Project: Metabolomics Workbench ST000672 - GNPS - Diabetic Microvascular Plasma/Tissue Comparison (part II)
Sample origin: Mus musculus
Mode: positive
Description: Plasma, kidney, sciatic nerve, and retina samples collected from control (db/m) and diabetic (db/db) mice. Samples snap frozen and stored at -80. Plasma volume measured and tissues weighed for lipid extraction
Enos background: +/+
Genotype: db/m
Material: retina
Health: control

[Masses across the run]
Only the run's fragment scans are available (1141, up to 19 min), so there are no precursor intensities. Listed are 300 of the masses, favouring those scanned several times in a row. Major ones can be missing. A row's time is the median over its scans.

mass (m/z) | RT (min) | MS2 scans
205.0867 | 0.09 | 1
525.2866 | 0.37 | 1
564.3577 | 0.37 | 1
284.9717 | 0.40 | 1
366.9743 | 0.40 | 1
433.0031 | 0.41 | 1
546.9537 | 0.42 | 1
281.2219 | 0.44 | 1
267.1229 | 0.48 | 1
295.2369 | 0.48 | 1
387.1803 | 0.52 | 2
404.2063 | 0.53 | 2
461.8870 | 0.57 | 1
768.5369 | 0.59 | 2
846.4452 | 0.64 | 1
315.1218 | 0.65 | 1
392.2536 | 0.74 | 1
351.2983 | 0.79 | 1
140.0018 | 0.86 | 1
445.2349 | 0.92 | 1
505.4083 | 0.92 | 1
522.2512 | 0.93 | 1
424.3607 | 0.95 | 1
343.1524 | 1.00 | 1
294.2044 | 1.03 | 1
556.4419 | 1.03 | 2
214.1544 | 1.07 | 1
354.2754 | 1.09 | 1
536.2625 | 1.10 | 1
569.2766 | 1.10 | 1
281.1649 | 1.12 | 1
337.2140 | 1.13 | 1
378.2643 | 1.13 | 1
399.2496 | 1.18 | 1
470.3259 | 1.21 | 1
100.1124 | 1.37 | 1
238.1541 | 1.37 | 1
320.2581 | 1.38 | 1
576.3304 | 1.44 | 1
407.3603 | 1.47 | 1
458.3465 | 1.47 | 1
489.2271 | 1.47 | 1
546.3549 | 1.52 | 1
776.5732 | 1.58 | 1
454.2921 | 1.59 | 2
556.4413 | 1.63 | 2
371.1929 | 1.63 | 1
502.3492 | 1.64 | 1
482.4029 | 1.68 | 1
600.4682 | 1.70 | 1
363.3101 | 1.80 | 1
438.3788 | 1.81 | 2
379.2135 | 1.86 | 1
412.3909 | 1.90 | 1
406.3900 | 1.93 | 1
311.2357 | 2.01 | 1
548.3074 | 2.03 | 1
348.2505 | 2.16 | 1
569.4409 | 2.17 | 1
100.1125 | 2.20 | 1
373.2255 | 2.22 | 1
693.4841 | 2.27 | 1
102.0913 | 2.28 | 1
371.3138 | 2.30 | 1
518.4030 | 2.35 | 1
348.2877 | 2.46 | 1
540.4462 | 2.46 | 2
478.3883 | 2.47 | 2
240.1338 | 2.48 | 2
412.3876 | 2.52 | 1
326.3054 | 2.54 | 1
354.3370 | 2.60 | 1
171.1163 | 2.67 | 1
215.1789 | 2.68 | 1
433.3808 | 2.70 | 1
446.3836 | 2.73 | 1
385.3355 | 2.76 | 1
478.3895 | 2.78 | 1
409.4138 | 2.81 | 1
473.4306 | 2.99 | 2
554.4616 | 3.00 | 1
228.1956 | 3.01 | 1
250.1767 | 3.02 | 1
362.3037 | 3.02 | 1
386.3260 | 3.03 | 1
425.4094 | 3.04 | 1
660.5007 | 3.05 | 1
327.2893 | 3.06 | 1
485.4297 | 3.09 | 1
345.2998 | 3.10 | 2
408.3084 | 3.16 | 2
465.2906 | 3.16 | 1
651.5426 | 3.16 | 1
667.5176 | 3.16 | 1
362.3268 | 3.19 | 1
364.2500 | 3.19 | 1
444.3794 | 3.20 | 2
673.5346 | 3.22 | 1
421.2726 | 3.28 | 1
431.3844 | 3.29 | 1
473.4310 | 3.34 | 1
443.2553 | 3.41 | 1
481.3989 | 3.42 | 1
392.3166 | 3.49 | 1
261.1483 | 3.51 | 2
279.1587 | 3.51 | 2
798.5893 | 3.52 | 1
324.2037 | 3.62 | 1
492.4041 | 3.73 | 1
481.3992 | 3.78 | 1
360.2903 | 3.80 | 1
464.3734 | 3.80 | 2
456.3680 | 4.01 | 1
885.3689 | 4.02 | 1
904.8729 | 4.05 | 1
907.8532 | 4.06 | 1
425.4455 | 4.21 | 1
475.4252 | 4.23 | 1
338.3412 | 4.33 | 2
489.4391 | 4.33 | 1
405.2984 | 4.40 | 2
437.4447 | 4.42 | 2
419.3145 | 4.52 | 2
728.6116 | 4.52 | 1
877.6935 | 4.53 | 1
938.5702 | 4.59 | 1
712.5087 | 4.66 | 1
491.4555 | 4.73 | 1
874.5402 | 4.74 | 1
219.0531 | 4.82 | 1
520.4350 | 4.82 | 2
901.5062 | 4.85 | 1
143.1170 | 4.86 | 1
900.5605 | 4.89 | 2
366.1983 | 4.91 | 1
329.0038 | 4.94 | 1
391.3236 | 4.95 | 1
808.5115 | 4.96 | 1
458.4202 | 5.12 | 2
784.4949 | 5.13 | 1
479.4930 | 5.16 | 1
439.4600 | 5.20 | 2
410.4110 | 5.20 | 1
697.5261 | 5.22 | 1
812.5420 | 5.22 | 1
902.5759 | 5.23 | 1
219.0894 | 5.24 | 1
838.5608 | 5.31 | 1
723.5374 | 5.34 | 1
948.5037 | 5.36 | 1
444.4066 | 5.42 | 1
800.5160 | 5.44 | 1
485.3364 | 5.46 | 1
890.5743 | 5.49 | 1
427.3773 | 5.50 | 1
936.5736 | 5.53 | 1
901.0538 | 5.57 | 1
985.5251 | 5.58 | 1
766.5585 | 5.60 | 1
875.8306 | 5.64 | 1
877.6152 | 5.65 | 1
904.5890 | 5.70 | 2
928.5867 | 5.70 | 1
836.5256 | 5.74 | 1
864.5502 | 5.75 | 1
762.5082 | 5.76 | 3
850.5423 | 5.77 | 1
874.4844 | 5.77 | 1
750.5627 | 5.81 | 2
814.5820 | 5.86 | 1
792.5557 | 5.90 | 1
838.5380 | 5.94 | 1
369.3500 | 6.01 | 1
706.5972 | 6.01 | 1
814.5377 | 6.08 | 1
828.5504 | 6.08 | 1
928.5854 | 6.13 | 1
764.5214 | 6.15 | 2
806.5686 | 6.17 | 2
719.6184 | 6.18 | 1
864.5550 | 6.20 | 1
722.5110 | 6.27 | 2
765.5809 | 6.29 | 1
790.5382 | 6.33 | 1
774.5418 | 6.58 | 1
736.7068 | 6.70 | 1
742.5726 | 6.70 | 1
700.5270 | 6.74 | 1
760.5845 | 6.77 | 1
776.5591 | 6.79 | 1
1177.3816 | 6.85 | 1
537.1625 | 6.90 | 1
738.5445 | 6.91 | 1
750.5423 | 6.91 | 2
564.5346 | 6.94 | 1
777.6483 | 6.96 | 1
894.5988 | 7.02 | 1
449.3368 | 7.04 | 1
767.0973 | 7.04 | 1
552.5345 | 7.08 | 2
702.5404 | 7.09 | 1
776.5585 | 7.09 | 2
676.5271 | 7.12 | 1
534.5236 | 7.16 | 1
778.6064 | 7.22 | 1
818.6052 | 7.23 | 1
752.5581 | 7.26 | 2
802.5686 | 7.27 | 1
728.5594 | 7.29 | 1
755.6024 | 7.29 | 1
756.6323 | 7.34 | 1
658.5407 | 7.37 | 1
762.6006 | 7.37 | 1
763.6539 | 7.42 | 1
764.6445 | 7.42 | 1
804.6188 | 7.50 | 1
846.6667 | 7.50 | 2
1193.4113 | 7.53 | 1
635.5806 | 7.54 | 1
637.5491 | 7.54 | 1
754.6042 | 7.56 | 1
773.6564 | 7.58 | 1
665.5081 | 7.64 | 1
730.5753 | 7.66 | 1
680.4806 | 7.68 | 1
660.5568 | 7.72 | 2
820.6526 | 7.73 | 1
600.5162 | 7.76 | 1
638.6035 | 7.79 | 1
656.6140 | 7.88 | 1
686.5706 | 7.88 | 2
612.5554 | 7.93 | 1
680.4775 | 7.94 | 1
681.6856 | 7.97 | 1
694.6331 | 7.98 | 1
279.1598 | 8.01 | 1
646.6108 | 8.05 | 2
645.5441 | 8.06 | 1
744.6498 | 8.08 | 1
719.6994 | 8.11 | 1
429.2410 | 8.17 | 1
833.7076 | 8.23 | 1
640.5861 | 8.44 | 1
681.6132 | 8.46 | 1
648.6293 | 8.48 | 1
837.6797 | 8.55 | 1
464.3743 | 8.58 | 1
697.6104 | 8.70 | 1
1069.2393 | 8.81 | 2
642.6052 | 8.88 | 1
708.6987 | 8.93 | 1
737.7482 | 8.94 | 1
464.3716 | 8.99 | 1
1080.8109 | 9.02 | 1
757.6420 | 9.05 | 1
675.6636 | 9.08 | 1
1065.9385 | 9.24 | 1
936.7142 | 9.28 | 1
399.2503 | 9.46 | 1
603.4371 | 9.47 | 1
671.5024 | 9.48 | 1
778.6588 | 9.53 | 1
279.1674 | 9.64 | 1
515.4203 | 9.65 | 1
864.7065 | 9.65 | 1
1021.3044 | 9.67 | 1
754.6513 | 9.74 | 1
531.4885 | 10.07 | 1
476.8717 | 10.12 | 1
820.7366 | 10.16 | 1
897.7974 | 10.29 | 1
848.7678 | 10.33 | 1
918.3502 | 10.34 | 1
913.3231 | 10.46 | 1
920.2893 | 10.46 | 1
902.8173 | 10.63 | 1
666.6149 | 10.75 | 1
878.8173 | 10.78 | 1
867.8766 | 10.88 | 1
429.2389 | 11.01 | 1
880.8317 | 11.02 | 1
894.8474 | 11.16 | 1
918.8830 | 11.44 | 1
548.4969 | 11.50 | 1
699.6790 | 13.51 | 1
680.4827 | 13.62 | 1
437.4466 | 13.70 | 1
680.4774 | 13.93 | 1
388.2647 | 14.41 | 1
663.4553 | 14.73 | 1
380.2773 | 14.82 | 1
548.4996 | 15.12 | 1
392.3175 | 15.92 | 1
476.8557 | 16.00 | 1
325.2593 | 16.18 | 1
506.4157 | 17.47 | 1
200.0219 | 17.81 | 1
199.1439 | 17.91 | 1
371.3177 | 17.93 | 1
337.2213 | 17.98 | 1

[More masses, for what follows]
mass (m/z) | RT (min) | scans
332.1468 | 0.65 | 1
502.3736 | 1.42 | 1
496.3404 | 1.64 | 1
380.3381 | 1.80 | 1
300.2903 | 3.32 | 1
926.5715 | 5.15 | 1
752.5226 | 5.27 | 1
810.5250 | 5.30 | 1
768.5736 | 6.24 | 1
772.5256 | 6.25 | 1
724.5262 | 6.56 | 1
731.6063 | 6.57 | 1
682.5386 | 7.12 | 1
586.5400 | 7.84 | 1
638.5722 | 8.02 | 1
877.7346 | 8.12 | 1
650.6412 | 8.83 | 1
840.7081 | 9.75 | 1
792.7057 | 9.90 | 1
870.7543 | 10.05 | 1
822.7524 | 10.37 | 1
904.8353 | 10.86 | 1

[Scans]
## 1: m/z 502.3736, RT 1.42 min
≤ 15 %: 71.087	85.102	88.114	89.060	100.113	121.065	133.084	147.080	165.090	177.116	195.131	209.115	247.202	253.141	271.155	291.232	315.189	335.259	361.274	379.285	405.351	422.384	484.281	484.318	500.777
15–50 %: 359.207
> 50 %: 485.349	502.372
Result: [M+NH4]+ of C27H48O7; a weak lead is CCCCCCCCCc1ccc(OCCOCCOCCOCCOCCOCCO)cc1 or something close to it. A better scan would help confirm this. Estimated probability 0.51.
Ranked candidates for C27H48O7 [M+NH4]+:
CCCCCCCCCc1ccc(OCCOCCOCCOCCOCCOCCO)cc1 (0.30)
CCCCCCC(C)(C)c1ccc(OCCOCCOCCOCCOCCOCCO)cc1 (0.04)
CCC(C)CCC(CC)c1ccc(OCCOCCOCCOCCOCCOCCO)cc1 (0.04)
CCCCCC(C)(CC)c1ccc(OCCOCCOCCOCCOCCOCCO)cc1 (0.03)
something else (0.59)
Assigned peaks:
121.065 = C8H9O+
165.090 = C10H13O2+
359.207 = C18H31O7+
485.349 = C27H49O7+
502.372 = precursor

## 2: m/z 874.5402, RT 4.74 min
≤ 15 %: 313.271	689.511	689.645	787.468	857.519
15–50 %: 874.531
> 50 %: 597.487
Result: Lipid: PI 36:5 (C45H77O13P, [M+NH4]+).
Assigned peaks:
857.519 = C45H78O13P+

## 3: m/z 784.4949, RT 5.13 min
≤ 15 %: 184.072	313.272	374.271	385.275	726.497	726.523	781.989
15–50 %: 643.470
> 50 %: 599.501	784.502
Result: Lipid: PE 40:10 (C45H70NO8P, [M+H]+).
Assigned peaks:
313.272 = C19H37O3+
599.501 = C39H67O4+

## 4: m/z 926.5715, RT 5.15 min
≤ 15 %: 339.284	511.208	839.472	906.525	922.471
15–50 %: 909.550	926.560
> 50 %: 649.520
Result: Level 3: PI 40:7 | C49H81O13P | [M+NH4]+. Sum composition; the individual chains are not resolved.
Assigned peaks:
909.550 = C49H82O13P+

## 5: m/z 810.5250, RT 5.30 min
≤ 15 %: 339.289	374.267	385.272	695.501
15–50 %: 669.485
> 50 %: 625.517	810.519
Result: Level 3: PS 38:5 | C44H76NO10P | [M+H]+.
Assigned peaks:
339.289 = C21H39O3+
669.485 = C38H70O7P+

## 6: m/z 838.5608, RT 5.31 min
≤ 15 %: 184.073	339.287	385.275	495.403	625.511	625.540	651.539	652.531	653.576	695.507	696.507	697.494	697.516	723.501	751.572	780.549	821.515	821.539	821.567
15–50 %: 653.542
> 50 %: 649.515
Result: Level 3: PG 40:7 | C46H77O10P | [M+NH4]+. Only the total of carbons and double bonds is known.
Assigned peaks:
821.539 = C46H78O10P+

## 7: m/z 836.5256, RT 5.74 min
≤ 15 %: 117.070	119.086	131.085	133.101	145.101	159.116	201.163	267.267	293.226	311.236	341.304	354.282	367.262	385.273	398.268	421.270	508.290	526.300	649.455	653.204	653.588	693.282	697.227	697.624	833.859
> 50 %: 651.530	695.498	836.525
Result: phosphatidylethanolamine; PE 44:12; C49H74NO8P; [M+H]+.
Assigned peaks:
341.304 = C21H41O3+
836.525 = precursor

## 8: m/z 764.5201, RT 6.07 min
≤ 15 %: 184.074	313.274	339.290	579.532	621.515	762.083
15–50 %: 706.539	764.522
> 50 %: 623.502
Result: Lipid: PE 38:6 (C43H74NO8P, [M+H]+).
Assigned peaks:
339.290 = C21H39O3+
764.522 = precursor

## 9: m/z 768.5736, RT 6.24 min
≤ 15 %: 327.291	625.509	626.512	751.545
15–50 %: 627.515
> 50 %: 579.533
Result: Level 3: PG 34:0 | C40H79O10P | [M+NH4]+.
Assigned peaks:
579.533 = C37H71O4+
625.509 = C37H69O7+
626.512 = C33H73NO7P+
627.515 = C37H72O5P+
751.545 = C40H80O10P+

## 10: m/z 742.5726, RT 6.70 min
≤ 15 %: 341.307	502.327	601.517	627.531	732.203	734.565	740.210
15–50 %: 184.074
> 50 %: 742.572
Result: Lipid: PC O-34:3 (C42H80NO7P, [M+H]+). Sum composition; the individual chains are not resolved.
Assigned peaks:
184.074 = C5H15NO4P+
601.517 = C39H69O4+
742.572 = precursor

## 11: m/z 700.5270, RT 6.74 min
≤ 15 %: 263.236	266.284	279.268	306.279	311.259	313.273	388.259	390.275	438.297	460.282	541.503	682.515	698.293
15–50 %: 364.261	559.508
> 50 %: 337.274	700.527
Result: A weak lead: PE O-34:3, C39H74NO7P, [M+H]+. Estimated probability 0.58.
Assigned peaks:
266.284 = C18H36N+
279.268 = C19H35O+
337.274 = C21H37O3+
460.282 = C23H43NO6P+
559.508 = C37H67O3+
700.527 = precursor

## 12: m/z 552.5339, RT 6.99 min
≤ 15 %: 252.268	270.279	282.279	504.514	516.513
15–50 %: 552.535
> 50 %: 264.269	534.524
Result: Cer 18:1;O2/17:0, C35H69NO3, [M+H]+; ceramide by its class-specific fragments.
Assigned peaks:
252.268 = C17H34N+
264.269 = C18H34N+
282.279 = C18H36NO+
516.513 = C35H66NO+
534.524 = C35H68NO2+
552.535 = precursor

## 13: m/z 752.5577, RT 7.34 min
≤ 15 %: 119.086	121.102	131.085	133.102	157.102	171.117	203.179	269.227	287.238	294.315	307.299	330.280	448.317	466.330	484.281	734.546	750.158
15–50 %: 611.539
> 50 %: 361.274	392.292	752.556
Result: [M+H]+ of PE O-38:5, C43H78NO7P. Estimated probability 0.99.
Assigned peaks:
203.179 = C15H23+
269.227 = C20H29+
294.315 = C20H40N+
307.299 = C21H39O+
361.274 = C23H37O3+
484.281 = C25H43NO6P+
611.539 = C41H71O3+
734.546 = C43H77NO6P+
752.556 = precursor

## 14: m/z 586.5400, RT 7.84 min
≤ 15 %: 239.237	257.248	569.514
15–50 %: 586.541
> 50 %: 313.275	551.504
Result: The fragments point to diacylglycerol: DG 16:0_16:0, C35H68O5, [M+NH4]+.
Assigned peaks:
313.275 = C19H37O3+
551.504 = C35H67O4+
569.514 = C35H69O5+
586.541 = precursor

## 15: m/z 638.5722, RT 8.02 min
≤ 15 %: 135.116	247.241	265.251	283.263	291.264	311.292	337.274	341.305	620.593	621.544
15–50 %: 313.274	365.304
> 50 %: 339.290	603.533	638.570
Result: Fragments are those of a diacylglycerol. Mass fits DG 18:1_18:1, C39H72O5, as [M+NH4]+.
Assigned peaks:
313.274 = C19H37O3+
339.290 = C21H39O3+
365.304 = C23H41O3+
603.533 = C39H71O4+
621.544 = C39H73O5+
638.570 = precursor

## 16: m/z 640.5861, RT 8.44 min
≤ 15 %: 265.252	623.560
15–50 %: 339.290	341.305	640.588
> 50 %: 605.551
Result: diacylglycerol; DG 18:0_18:1; C39H74O5; [M+NH4]+. Chain lengths come from the fragments; sn-positions and double-bond positions are open.
Assigned peaks:
339.290 = C21H39O3+
341.305 = C21H41O3+
605.551 = C39H73O4+
623.560 = C39H75O5+
640.588 = precursor

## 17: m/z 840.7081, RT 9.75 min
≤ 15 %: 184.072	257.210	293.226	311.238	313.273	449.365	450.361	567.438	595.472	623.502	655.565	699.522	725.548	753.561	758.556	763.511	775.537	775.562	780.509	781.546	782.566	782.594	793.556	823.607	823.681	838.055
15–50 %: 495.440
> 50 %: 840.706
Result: [M+NH4]+ of TG 50:6, C53H90O6 (rule-based lipid annotation). Only the total of carbons and double bonds is known.
Assigned peaks:
311.238 = C22H31O+
495.440 = C31H59O4+
567.438 = C37H59O4+
623.502 = C41H67O4+
655.565 = C43H75O4+
823.681 = C53H91O6+
840.706 = precursor

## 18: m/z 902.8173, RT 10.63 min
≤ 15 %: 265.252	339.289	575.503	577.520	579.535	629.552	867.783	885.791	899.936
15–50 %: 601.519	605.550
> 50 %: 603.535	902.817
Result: triacylglycerol; TG 54:3; C57H104O6; [M+NH4]+.
Assigned peaks:
577.520 = C37H69O4+
579.535 = C37H71O4+
601.519 = C39H69O4+
603.535 = C39H71O4+
605.550 = C39H73O4+
629.552 = C41H73O4+
885.791 = C57H105O6+
902.817 = precursor

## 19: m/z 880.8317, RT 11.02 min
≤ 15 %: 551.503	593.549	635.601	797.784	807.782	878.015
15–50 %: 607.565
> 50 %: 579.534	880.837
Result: Level 3: TG 52:0 | C55H106O6 | [M+NH4]+. Only the total of carbons and double bonds is known.
Assigned peaks:
579.534 = C37H71O4+
593.549 = C38H73O4+
607.565 = C39H75O4+
880.837 = precursor

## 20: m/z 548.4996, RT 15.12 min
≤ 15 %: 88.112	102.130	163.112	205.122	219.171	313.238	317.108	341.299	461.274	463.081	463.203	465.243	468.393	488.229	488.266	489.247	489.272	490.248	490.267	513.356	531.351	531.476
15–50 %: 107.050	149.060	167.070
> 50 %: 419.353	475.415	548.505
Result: [M+NH4]+ of C35H62O3; probably Irganox 1076, CCCCCCCCCCCCCCCCCCOC(=O)CCc1cc(C(C)(C)C)c(O)c(C(C)(C)C)c1 or a near isomer. Estimated probability 0.86. Likely class: Fatty Acyls.
Ranked candidates for C35H62O3 [M+NH4]+:
Irganox 1076, CCCCCCCCCCCCCCCCCCOC(=O)CCc1cc(C(C)(C)C)c(O)c(C(C)(C)C)c1 (0.38)
octadecyl 3-(2,3-ditert-butyl-4-hydroxyphenyl)propanoate, CCCCCCCCCCCCCCCCCCOC(=O)CCc1ccc(O)c(C(C)(C)C)c1C(C)(C)C (0.03)
something else (0.59)
Assigned peaks:
107.050 = C7H7O+
149.060 = C9H9O2+
163.112 = C11H15O+
167.070 = C9H11O3+
419.353 = C27H47O3+
475.415 = C31H55O3+
531.476 = C35H63O3+
548.505 = precursor

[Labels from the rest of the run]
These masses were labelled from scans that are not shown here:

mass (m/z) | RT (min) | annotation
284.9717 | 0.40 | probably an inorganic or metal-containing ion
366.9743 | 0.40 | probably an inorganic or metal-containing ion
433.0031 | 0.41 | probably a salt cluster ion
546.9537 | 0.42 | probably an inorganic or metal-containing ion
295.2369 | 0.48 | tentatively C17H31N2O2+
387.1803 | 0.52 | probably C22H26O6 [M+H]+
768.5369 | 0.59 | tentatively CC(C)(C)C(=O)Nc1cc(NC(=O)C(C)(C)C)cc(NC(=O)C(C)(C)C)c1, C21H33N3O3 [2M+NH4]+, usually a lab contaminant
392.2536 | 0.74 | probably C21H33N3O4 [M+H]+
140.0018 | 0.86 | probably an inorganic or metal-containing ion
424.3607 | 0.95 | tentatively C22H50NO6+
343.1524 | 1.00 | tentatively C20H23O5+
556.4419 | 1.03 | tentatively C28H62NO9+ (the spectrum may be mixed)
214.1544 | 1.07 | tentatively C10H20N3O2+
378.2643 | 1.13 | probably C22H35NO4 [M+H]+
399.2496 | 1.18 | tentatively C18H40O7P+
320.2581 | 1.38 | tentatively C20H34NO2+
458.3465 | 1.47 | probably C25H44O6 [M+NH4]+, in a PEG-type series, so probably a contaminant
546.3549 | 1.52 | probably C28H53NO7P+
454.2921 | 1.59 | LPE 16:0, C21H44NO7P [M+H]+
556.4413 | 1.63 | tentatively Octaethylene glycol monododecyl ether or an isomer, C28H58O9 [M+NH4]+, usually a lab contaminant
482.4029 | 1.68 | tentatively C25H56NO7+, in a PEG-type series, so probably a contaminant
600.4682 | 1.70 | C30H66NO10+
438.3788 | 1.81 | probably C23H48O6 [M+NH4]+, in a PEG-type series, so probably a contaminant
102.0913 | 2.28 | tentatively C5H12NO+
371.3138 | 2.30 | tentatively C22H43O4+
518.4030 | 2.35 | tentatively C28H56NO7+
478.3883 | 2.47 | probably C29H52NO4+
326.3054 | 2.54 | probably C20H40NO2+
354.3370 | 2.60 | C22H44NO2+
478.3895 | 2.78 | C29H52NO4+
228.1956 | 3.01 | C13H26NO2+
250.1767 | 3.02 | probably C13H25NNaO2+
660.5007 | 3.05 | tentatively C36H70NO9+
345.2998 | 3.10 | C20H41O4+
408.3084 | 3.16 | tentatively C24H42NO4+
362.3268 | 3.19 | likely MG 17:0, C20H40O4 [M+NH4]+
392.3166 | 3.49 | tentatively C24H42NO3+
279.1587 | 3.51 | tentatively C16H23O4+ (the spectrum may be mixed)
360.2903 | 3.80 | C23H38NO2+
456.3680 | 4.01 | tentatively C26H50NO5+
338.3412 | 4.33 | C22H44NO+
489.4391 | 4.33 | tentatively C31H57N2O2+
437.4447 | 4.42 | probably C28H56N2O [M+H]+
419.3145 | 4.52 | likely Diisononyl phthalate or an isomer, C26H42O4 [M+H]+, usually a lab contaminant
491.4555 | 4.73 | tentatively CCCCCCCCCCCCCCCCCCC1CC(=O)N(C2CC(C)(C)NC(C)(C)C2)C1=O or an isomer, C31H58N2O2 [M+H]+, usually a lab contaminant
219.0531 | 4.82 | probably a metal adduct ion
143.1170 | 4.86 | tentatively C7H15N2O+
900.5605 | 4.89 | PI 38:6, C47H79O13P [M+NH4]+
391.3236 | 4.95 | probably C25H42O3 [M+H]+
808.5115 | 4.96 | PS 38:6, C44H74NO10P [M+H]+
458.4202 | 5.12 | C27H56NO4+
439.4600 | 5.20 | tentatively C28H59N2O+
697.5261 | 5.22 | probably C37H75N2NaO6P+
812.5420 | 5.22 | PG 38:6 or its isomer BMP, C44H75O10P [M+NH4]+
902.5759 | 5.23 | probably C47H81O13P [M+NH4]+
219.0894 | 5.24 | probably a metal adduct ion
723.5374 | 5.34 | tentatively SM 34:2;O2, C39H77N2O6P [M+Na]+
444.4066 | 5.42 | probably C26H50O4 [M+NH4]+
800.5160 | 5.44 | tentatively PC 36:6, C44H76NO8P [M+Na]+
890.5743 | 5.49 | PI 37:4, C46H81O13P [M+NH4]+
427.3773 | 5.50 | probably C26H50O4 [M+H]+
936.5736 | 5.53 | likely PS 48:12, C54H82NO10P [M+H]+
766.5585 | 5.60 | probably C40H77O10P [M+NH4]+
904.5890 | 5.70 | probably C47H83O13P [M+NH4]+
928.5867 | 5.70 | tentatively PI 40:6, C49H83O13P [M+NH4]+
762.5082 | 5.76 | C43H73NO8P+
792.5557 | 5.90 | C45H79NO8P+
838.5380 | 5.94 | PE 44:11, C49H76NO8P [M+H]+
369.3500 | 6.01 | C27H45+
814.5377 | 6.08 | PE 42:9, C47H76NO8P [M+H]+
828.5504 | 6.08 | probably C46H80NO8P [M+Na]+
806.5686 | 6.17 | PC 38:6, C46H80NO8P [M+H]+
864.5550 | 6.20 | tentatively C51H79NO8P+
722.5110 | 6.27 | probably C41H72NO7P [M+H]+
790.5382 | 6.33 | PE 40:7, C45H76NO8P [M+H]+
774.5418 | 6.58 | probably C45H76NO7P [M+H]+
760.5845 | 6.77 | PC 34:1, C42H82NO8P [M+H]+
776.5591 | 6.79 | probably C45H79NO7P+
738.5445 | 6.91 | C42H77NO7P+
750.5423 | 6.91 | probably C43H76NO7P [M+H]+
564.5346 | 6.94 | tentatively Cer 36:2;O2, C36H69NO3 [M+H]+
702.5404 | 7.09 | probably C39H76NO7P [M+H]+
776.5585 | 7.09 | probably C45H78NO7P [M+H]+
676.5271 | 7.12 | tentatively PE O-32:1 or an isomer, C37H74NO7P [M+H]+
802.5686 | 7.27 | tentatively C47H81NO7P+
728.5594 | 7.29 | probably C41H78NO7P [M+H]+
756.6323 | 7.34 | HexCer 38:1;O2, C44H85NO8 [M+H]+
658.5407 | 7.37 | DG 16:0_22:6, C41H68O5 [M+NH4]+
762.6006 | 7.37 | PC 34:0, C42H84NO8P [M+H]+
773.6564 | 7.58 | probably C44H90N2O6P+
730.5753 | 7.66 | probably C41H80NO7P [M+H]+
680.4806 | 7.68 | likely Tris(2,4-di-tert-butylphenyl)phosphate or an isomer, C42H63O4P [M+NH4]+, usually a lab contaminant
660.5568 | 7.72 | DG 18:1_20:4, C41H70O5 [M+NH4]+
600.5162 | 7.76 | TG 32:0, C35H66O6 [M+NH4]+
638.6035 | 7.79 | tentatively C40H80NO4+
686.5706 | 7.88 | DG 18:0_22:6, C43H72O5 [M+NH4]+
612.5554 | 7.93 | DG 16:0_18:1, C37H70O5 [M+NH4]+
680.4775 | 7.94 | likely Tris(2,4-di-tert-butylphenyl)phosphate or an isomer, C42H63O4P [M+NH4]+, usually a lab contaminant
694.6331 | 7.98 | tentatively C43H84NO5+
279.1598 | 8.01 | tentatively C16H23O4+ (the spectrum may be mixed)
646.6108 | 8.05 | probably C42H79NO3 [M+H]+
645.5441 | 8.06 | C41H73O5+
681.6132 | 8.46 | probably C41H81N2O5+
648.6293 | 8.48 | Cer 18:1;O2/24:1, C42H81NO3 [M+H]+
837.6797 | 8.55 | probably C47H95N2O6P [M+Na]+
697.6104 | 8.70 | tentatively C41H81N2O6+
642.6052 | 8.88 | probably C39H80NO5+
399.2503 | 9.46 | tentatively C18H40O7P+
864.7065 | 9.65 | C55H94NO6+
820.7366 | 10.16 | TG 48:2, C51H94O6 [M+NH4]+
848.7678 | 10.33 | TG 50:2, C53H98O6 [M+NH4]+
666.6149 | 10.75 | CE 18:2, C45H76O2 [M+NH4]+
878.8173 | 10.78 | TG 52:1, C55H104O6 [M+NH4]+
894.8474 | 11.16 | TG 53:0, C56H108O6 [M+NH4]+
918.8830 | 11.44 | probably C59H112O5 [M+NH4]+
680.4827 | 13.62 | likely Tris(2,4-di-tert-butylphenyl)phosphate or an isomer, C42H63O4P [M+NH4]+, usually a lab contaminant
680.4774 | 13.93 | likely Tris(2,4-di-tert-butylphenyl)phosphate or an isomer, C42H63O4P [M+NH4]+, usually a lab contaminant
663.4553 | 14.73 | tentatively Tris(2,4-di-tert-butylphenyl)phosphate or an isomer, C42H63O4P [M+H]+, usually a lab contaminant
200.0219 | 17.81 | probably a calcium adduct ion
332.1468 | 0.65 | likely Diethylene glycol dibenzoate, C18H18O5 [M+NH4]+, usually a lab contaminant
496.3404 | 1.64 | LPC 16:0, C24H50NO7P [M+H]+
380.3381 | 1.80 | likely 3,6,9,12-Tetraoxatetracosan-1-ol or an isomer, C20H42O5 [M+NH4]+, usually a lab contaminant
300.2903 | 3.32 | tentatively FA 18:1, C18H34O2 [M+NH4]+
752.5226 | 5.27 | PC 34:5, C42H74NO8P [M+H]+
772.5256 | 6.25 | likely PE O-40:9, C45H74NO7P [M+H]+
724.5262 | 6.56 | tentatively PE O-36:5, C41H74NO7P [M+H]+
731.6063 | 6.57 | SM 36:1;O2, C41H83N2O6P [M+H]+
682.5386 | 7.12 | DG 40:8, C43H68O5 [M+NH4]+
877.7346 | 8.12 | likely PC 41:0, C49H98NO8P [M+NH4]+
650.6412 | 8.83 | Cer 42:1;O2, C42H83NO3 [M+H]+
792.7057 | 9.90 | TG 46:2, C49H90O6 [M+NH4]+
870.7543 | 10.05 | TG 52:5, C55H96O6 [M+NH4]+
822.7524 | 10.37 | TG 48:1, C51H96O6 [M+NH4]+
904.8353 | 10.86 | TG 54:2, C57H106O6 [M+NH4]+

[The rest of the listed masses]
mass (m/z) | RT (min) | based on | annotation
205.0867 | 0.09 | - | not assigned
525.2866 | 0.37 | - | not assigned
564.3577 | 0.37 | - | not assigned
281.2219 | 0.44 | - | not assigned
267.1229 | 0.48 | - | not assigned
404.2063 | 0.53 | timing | probably [M+NH4]+ of the molecule that gives 387.1803 (C22H26O6)
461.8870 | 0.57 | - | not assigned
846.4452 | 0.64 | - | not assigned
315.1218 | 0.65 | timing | probably [M+H]+ of the molecule that gives 332.1468 (likely Diethylene glycol dibenzoate), usually a lab contaminant
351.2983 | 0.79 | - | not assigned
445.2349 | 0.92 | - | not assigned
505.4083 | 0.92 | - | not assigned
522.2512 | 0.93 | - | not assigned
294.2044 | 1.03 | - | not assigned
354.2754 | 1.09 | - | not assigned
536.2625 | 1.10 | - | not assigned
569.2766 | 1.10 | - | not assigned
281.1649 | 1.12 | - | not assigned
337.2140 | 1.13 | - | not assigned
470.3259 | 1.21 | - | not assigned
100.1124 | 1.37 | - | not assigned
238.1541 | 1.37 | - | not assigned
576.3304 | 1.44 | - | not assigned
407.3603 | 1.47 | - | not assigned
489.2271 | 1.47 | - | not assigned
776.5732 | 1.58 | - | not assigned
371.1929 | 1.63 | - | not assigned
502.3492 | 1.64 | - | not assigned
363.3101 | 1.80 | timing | probably [M+H]+ of the molecule that gives 380.3381 (likely 3,6,9,12-Tetraoxatetracosan-1-ol or an isomer), usually a lab contaminant
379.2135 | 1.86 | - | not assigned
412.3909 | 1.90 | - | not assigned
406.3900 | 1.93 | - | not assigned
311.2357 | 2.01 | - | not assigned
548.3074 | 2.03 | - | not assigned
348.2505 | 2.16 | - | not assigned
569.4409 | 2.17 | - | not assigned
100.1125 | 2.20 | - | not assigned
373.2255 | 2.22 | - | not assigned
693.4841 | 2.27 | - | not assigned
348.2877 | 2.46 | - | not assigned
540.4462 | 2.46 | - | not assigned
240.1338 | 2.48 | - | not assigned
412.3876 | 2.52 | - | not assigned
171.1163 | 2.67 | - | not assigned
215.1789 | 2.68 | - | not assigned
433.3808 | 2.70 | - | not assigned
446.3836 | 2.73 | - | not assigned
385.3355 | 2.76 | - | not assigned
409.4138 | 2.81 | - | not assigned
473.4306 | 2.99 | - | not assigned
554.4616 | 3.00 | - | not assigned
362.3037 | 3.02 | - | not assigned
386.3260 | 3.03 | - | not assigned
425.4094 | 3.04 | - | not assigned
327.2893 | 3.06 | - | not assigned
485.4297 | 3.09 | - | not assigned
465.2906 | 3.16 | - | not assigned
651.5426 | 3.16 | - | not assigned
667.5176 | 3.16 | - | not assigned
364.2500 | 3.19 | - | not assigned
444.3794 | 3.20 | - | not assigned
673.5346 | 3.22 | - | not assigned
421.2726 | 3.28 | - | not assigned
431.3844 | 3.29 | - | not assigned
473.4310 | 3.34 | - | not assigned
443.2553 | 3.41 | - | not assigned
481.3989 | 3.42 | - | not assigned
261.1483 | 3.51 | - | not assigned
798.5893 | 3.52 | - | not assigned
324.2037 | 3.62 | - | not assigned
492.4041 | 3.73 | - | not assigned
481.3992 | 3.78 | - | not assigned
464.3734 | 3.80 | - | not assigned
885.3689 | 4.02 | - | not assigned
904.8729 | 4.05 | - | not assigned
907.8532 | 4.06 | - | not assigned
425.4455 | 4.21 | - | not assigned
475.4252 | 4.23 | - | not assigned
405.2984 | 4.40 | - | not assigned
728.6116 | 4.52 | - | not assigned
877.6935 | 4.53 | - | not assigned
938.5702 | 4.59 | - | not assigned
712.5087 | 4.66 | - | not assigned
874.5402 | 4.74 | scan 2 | PI 36:5, C45H77O13P [M+NH4]+
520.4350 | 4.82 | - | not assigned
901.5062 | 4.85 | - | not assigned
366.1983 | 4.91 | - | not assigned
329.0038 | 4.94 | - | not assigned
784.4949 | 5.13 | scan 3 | PE 40:10, C45H70NO8P [M+H]+
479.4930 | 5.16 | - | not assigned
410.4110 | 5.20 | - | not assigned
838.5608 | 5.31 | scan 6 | PG 40:7 or its isomer BMP, C46H77O10P [M+NH4]+
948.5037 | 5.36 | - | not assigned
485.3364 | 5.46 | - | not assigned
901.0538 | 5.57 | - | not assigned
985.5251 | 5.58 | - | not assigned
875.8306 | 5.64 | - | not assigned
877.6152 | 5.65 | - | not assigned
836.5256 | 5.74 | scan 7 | PE 44:12, C49H74NO8P [M+H]+
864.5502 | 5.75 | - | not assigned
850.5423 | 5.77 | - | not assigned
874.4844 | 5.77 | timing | probably [M+K]+ of the molecule that gives 836.5256 (PE 44:12)
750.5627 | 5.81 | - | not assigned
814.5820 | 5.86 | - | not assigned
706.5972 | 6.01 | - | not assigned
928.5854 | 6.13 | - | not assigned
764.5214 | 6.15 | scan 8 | PE 38:6, C43H74NO8P [M+H]+
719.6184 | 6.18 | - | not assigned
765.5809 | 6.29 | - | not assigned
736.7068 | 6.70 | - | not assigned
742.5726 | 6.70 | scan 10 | PC O-34:3, C42H80NO7P [M+H]+
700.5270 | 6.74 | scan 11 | tentatively PE O-34:3, C39H74NO7P [M+H]+
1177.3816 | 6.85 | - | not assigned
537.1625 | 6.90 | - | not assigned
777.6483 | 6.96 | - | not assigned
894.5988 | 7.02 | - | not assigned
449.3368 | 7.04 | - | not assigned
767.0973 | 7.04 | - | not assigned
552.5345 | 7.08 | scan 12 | Cer 18:1;O2/17:0, C35H69NO3 [M+H]+
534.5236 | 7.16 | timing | probably [M+H-H2O]+ of the molecule that gives 552.5345 (Cer 18:1;O2/17:0)
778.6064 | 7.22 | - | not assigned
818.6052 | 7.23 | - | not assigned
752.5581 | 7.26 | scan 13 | PE O-38:5, C43H78NO7P [M+H]+
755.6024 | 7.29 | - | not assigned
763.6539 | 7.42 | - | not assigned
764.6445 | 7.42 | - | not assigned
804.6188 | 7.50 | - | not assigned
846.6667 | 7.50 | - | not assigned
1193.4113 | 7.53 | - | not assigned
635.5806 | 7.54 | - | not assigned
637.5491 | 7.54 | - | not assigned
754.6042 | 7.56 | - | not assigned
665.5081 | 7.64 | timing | probably [M+Na]+ of the molecule that gives 660.5568 (DG 18:1_20:4)
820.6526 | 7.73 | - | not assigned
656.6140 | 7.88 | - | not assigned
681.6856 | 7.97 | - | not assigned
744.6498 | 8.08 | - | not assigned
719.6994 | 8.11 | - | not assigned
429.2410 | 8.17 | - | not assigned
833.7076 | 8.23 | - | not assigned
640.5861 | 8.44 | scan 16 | DG 18:0_18:1, C39H74O5 [M+NH4]+
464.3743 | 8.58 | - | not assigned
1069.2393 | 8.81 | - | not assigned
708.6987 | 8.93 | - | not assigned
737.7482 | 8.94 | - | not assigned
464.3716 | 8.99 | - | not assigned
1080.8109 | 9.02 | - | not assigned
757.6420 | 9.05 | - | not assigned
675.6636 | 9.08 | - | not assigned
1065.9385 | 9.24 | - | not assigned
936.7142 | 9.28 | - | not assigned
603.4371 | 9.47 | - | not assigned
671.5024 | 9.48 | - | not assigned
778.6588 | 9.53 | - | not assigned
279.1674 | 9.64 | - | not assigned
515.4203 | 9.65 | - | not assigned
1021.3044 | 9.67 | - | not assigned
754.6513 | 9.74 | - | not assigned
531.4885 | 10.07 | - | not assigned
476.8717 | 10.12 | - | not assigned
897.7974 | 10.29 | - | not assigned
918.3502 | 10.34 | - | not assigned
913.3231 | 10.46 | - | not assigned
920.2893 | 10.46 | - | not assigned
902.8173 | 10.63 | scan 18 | TG 54:3, C57H104O6 [M+NH4]+
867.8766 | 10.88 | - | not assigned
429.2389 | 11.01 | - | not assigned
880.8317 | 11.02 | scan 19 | TG 52:0, C55H106O6 [M+NH4]+
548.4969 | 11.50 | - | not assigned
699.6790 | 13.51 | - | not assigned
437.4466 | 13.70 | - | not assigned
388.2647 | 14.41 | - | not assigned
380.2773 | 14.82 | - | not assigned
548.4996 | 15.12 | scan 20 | likely Irganox 1076 or an isomer, C35H62O3 [M+NH4]+, usually a lab contaminant
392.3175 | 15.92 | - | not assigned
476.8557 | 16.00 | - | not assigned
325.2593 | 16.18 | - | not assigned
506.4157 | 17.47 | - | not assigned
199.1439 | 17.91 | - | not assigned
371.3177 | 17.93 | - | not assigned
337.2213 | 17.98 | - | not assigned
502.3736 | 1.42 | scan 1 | tentatively CCCCCCCCCc1ccc(OCCOCCOCCOCCOCCOCCO)cc1 or an isomer, C27H48O7 [M+NH4]+, usually a lab contaminant
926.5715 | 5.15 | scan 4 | PI 40:7, C49H81O13P [M+NH4]+
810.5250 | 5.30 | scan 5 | PS 38:5, C44H76NO10P [M+H]+
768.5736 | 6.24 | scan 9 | PG 34:0 or its isomer BMP, C40H79O10P [M+NH4]+
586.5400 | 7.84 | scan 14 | DG 16:0_16:0, C35H68O5 [M+NH4]+
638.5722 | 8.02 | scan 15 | DG 18:1_18:1, C39H72O5 [M+NH4]+
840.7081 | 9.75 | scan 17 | TG 50:6, C53H90O6 [M+NH4]+

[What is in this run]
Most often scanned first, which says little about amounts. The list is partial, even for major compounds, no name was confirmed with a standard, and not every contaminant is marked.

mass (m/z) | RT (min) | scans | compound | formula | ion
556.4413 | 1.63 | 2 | tentatively Octaethylene glycol monododecyl ether or an isomer, usually a lab contaminant | C28H58O9 | [M+NH4]+
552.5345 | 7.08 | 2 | Cer 18:1;O2/17:0 | C35H69NO3 | [M+H]+
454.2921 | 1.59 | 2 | LPE 16:0 | C21H44NO7P | [M+H]+
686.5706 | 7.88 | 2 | DG 18:0_22:6 | C43H72O5 | [M+NH4]+
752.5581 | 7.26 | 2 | PE O-38:5 | C43H78NO7P | [M+H]+
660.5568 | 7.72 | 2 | DG 18:1_20:4 | C41H70O5 | [M+NH4]+
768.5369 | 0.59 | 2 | tentatively CC(C)(C)C(=O)Nc1cc(NC(=O)C(C)(C)C)cc(NC(=O)C(C)(C)C)c1, usually a lab contaminant | C21H33N3O3 | [2M+NH4]+
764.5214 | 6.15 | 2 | PE 38:6 | C43H74NO8P | [M+H]+
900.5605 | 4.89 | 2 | PI 38:6 | C47H79O13P | [M+NH4]+
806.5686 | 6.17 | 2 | PC 38:6 | C46H80NO8P | [M+H]+
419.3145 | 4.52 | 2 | likely Diisononyl phthalate or an isomer, usually a lab contaminant | C26H42O4 | [M+H]+
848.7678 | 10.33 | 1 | TG 50:2 | C53H98O6 | [M+NH4]+
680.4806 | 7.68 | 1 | likely Tris(2,4-di-tert-butylphenyl)phosphate or an isomer, usually a lab contaminant | C42H63O4P | [M+NH4]+
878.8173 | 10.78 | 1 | TG 52:1 | C55H104O6 | [M+NH4]+
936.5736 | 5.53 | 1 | likely PS 48:12 | C54H82NO10P | [M+H]+
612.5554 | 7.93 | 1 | DG 16:0_18:1 | C37H70O5 | [M+NH4]+
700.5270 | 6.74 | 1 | tentatively PE O-34:3 | C39H74NO7P | [M+H]+
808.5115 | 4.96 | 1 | PS 38:6 | C44H74NO10P | [M+H]+
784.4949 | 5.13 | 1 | PE 40:10 | C45H70NO8P | [M+H]+
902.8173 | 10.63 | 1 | TG 54:3 | C57H104O6 | [M+NH4]+
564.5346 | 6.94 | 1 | tentatively Cer 36:2;O2 | C36H69NO3 | [M+H]+
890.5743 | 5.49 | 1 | PI 37:4 | C46H81O13P | [M+NH4]+
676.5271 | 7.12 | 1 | tentatively PE O-32:1 or an isomer | C37H74NO7P | [M+H]+
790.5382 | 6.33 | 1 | PE 40:7 | C45H76NO8P | [M+H]+
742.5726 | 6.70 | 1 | PC O-34:3 | C42H80NO7P | [M+H]+
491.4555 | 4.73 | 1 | tentatively CCCCCCCCCCCCCCCCCCC1CC(=O)N(C2CC(C)(C)NC(C)(C)C2)C1=O or an isomer, usually a lab contaminant | C31H58N2O2 | [M+H]+
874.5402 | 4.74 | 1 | PI 36:5 | C45H77O13P | [M+NH4]+
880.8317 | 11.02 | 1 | TG 52:0 | C55H106O6 | [M+NH4]+
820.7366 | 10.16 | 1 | TG 48:2 | C51H94O6 | [M+NH4]+
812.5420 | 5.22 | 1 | PG 38:6 or its isomer BMP | C44H75O10P | [M+NH4]+
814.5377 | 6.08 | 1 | PE 42:9 | C47H76NO8P | [M+H]+
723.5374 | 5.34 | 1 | tentatively SM 34:2;O2 | C39H77N2O6P | [M+Na]+
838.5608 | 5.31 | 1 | PG 40:7 or its isomer BMP | C46H77O10P | [M+NH4]+
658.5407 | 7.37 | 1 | DG 16:0_22:6 | C41H68O5 | [M+NH4]+
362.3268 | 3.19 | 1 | likely MG 17:0 | C20H40O4 | [M+NH4]+
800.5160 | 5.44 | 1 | tentatively PC 36:6 | C44H76NO8P | [M+Na]+
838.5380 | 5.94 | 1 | PE 44:11 | C49H76NO8P | [M+H]+
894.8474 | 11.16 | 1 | TG 53:0 | C56H108O6 | [M+NH4]+
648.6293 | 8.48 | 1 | Cer 18:1;O2/24:1 | C42H81NO3 | [M+H]+
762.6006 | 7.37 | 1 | PC 34:0 | C42H84NO8P | [M+H]+
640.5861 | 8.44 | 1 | DG 18:0_18:1 | C39H74O5 | [M+NH4]+
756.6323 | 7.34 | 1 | HexCer 38:1;O2 | C44H85NO8 | [M+H]+
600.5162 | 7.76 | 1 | TG 32:0 | C35H66O6 | [M+NH4]+
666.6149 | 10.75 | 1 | CE 18:2 | C45H76O2 | [M+NH4]+
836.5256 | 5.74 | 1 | PE 44:12 | C49H74NO8P | [M+H]+
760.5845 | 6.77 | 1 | PC 34:1 | C42H82NO8P | [M+H]+
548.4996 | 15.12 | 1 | likely Irganox 1076 or an isomer, usually a lab contaminant | C35H62O3 | [M+NH4]+
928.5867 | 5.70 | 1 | tentatively PI 40:6 | C49H83O13P | [M+NH4]+
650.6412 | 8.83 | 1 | Cer 42:1;O2 | C42H83NO3 | [M+H]+
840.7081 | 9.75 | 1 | TG 50:6 | C53H90O6 | [M+NH4]+
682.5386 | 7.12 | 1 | DG 40:8 | C43H68O5 | [M+NH4]+
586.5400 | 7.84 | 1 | DG 16:0_16:0 | C35H68O5 | [M+NH4]+
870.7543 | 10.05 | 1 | TG 52:5 | C55H96O6 | [M+NH4]+
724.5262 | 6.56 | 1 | tentatively PE O-36:5 | C41H74NO7P | [M+H]+
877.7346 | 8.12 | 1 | likely PC 41:0 | C49H98NO8P | [M+NH4]+
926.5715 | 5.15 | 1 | PI 40:7 | C49H81O13P | [M+NH4]+
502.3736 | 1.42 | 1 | tentatively CCCCCCCCCc1ccc(OCCOCCOCCOCCOCCOCCO)cc1 or an isomer, usually a lab contaminant | C27H48O7 | [M+NH4]+
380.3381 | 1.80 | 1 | likely 3,6,9,12-Tetraoxatetracosan-1-ol or an isomer, usually a lab contaminant | C20H42O5 | [M+NH4]+
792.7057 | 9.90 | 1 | TG 46:2 | C49H90O6 | [M+NH4]+
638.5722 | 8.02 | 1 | DG 18:1_18:1 | C39H72O5 | [M+NH4]+
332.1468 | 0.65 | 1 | likely Diethylene glycol dibenzoate, usually a lab contaminant | C18H18O5 | [M+NH4]+
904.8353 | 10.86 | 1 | TG 54:2 | C57H106O6 | [M+NH4]+
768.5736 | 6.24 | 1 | PG 34:0 or its isomer BMP | C40H79O10P | [M+NH4]+
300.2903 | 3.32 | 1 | tentatively FA 18:1 | C18H34O2 | [M+NH4]+
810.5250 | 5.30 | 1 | PS 38:5 | C44H76NO10P | [M+H]+
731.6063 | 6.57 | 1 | SM 36:1;O2 | C41H83N2O6P | [M+H]+
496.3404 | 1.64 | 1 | LPC 16:0 | C24H50NO7P | [M+H]+
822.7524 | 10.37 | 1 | TG 48:1 | C51H96O6 | [M+NH4]+
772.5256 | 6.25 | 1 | likely PE O-40:9 | C45H74NO7P | [M+H]+
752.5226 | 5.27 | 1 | PC 34:5 | C42H74NO8P | [M+H]+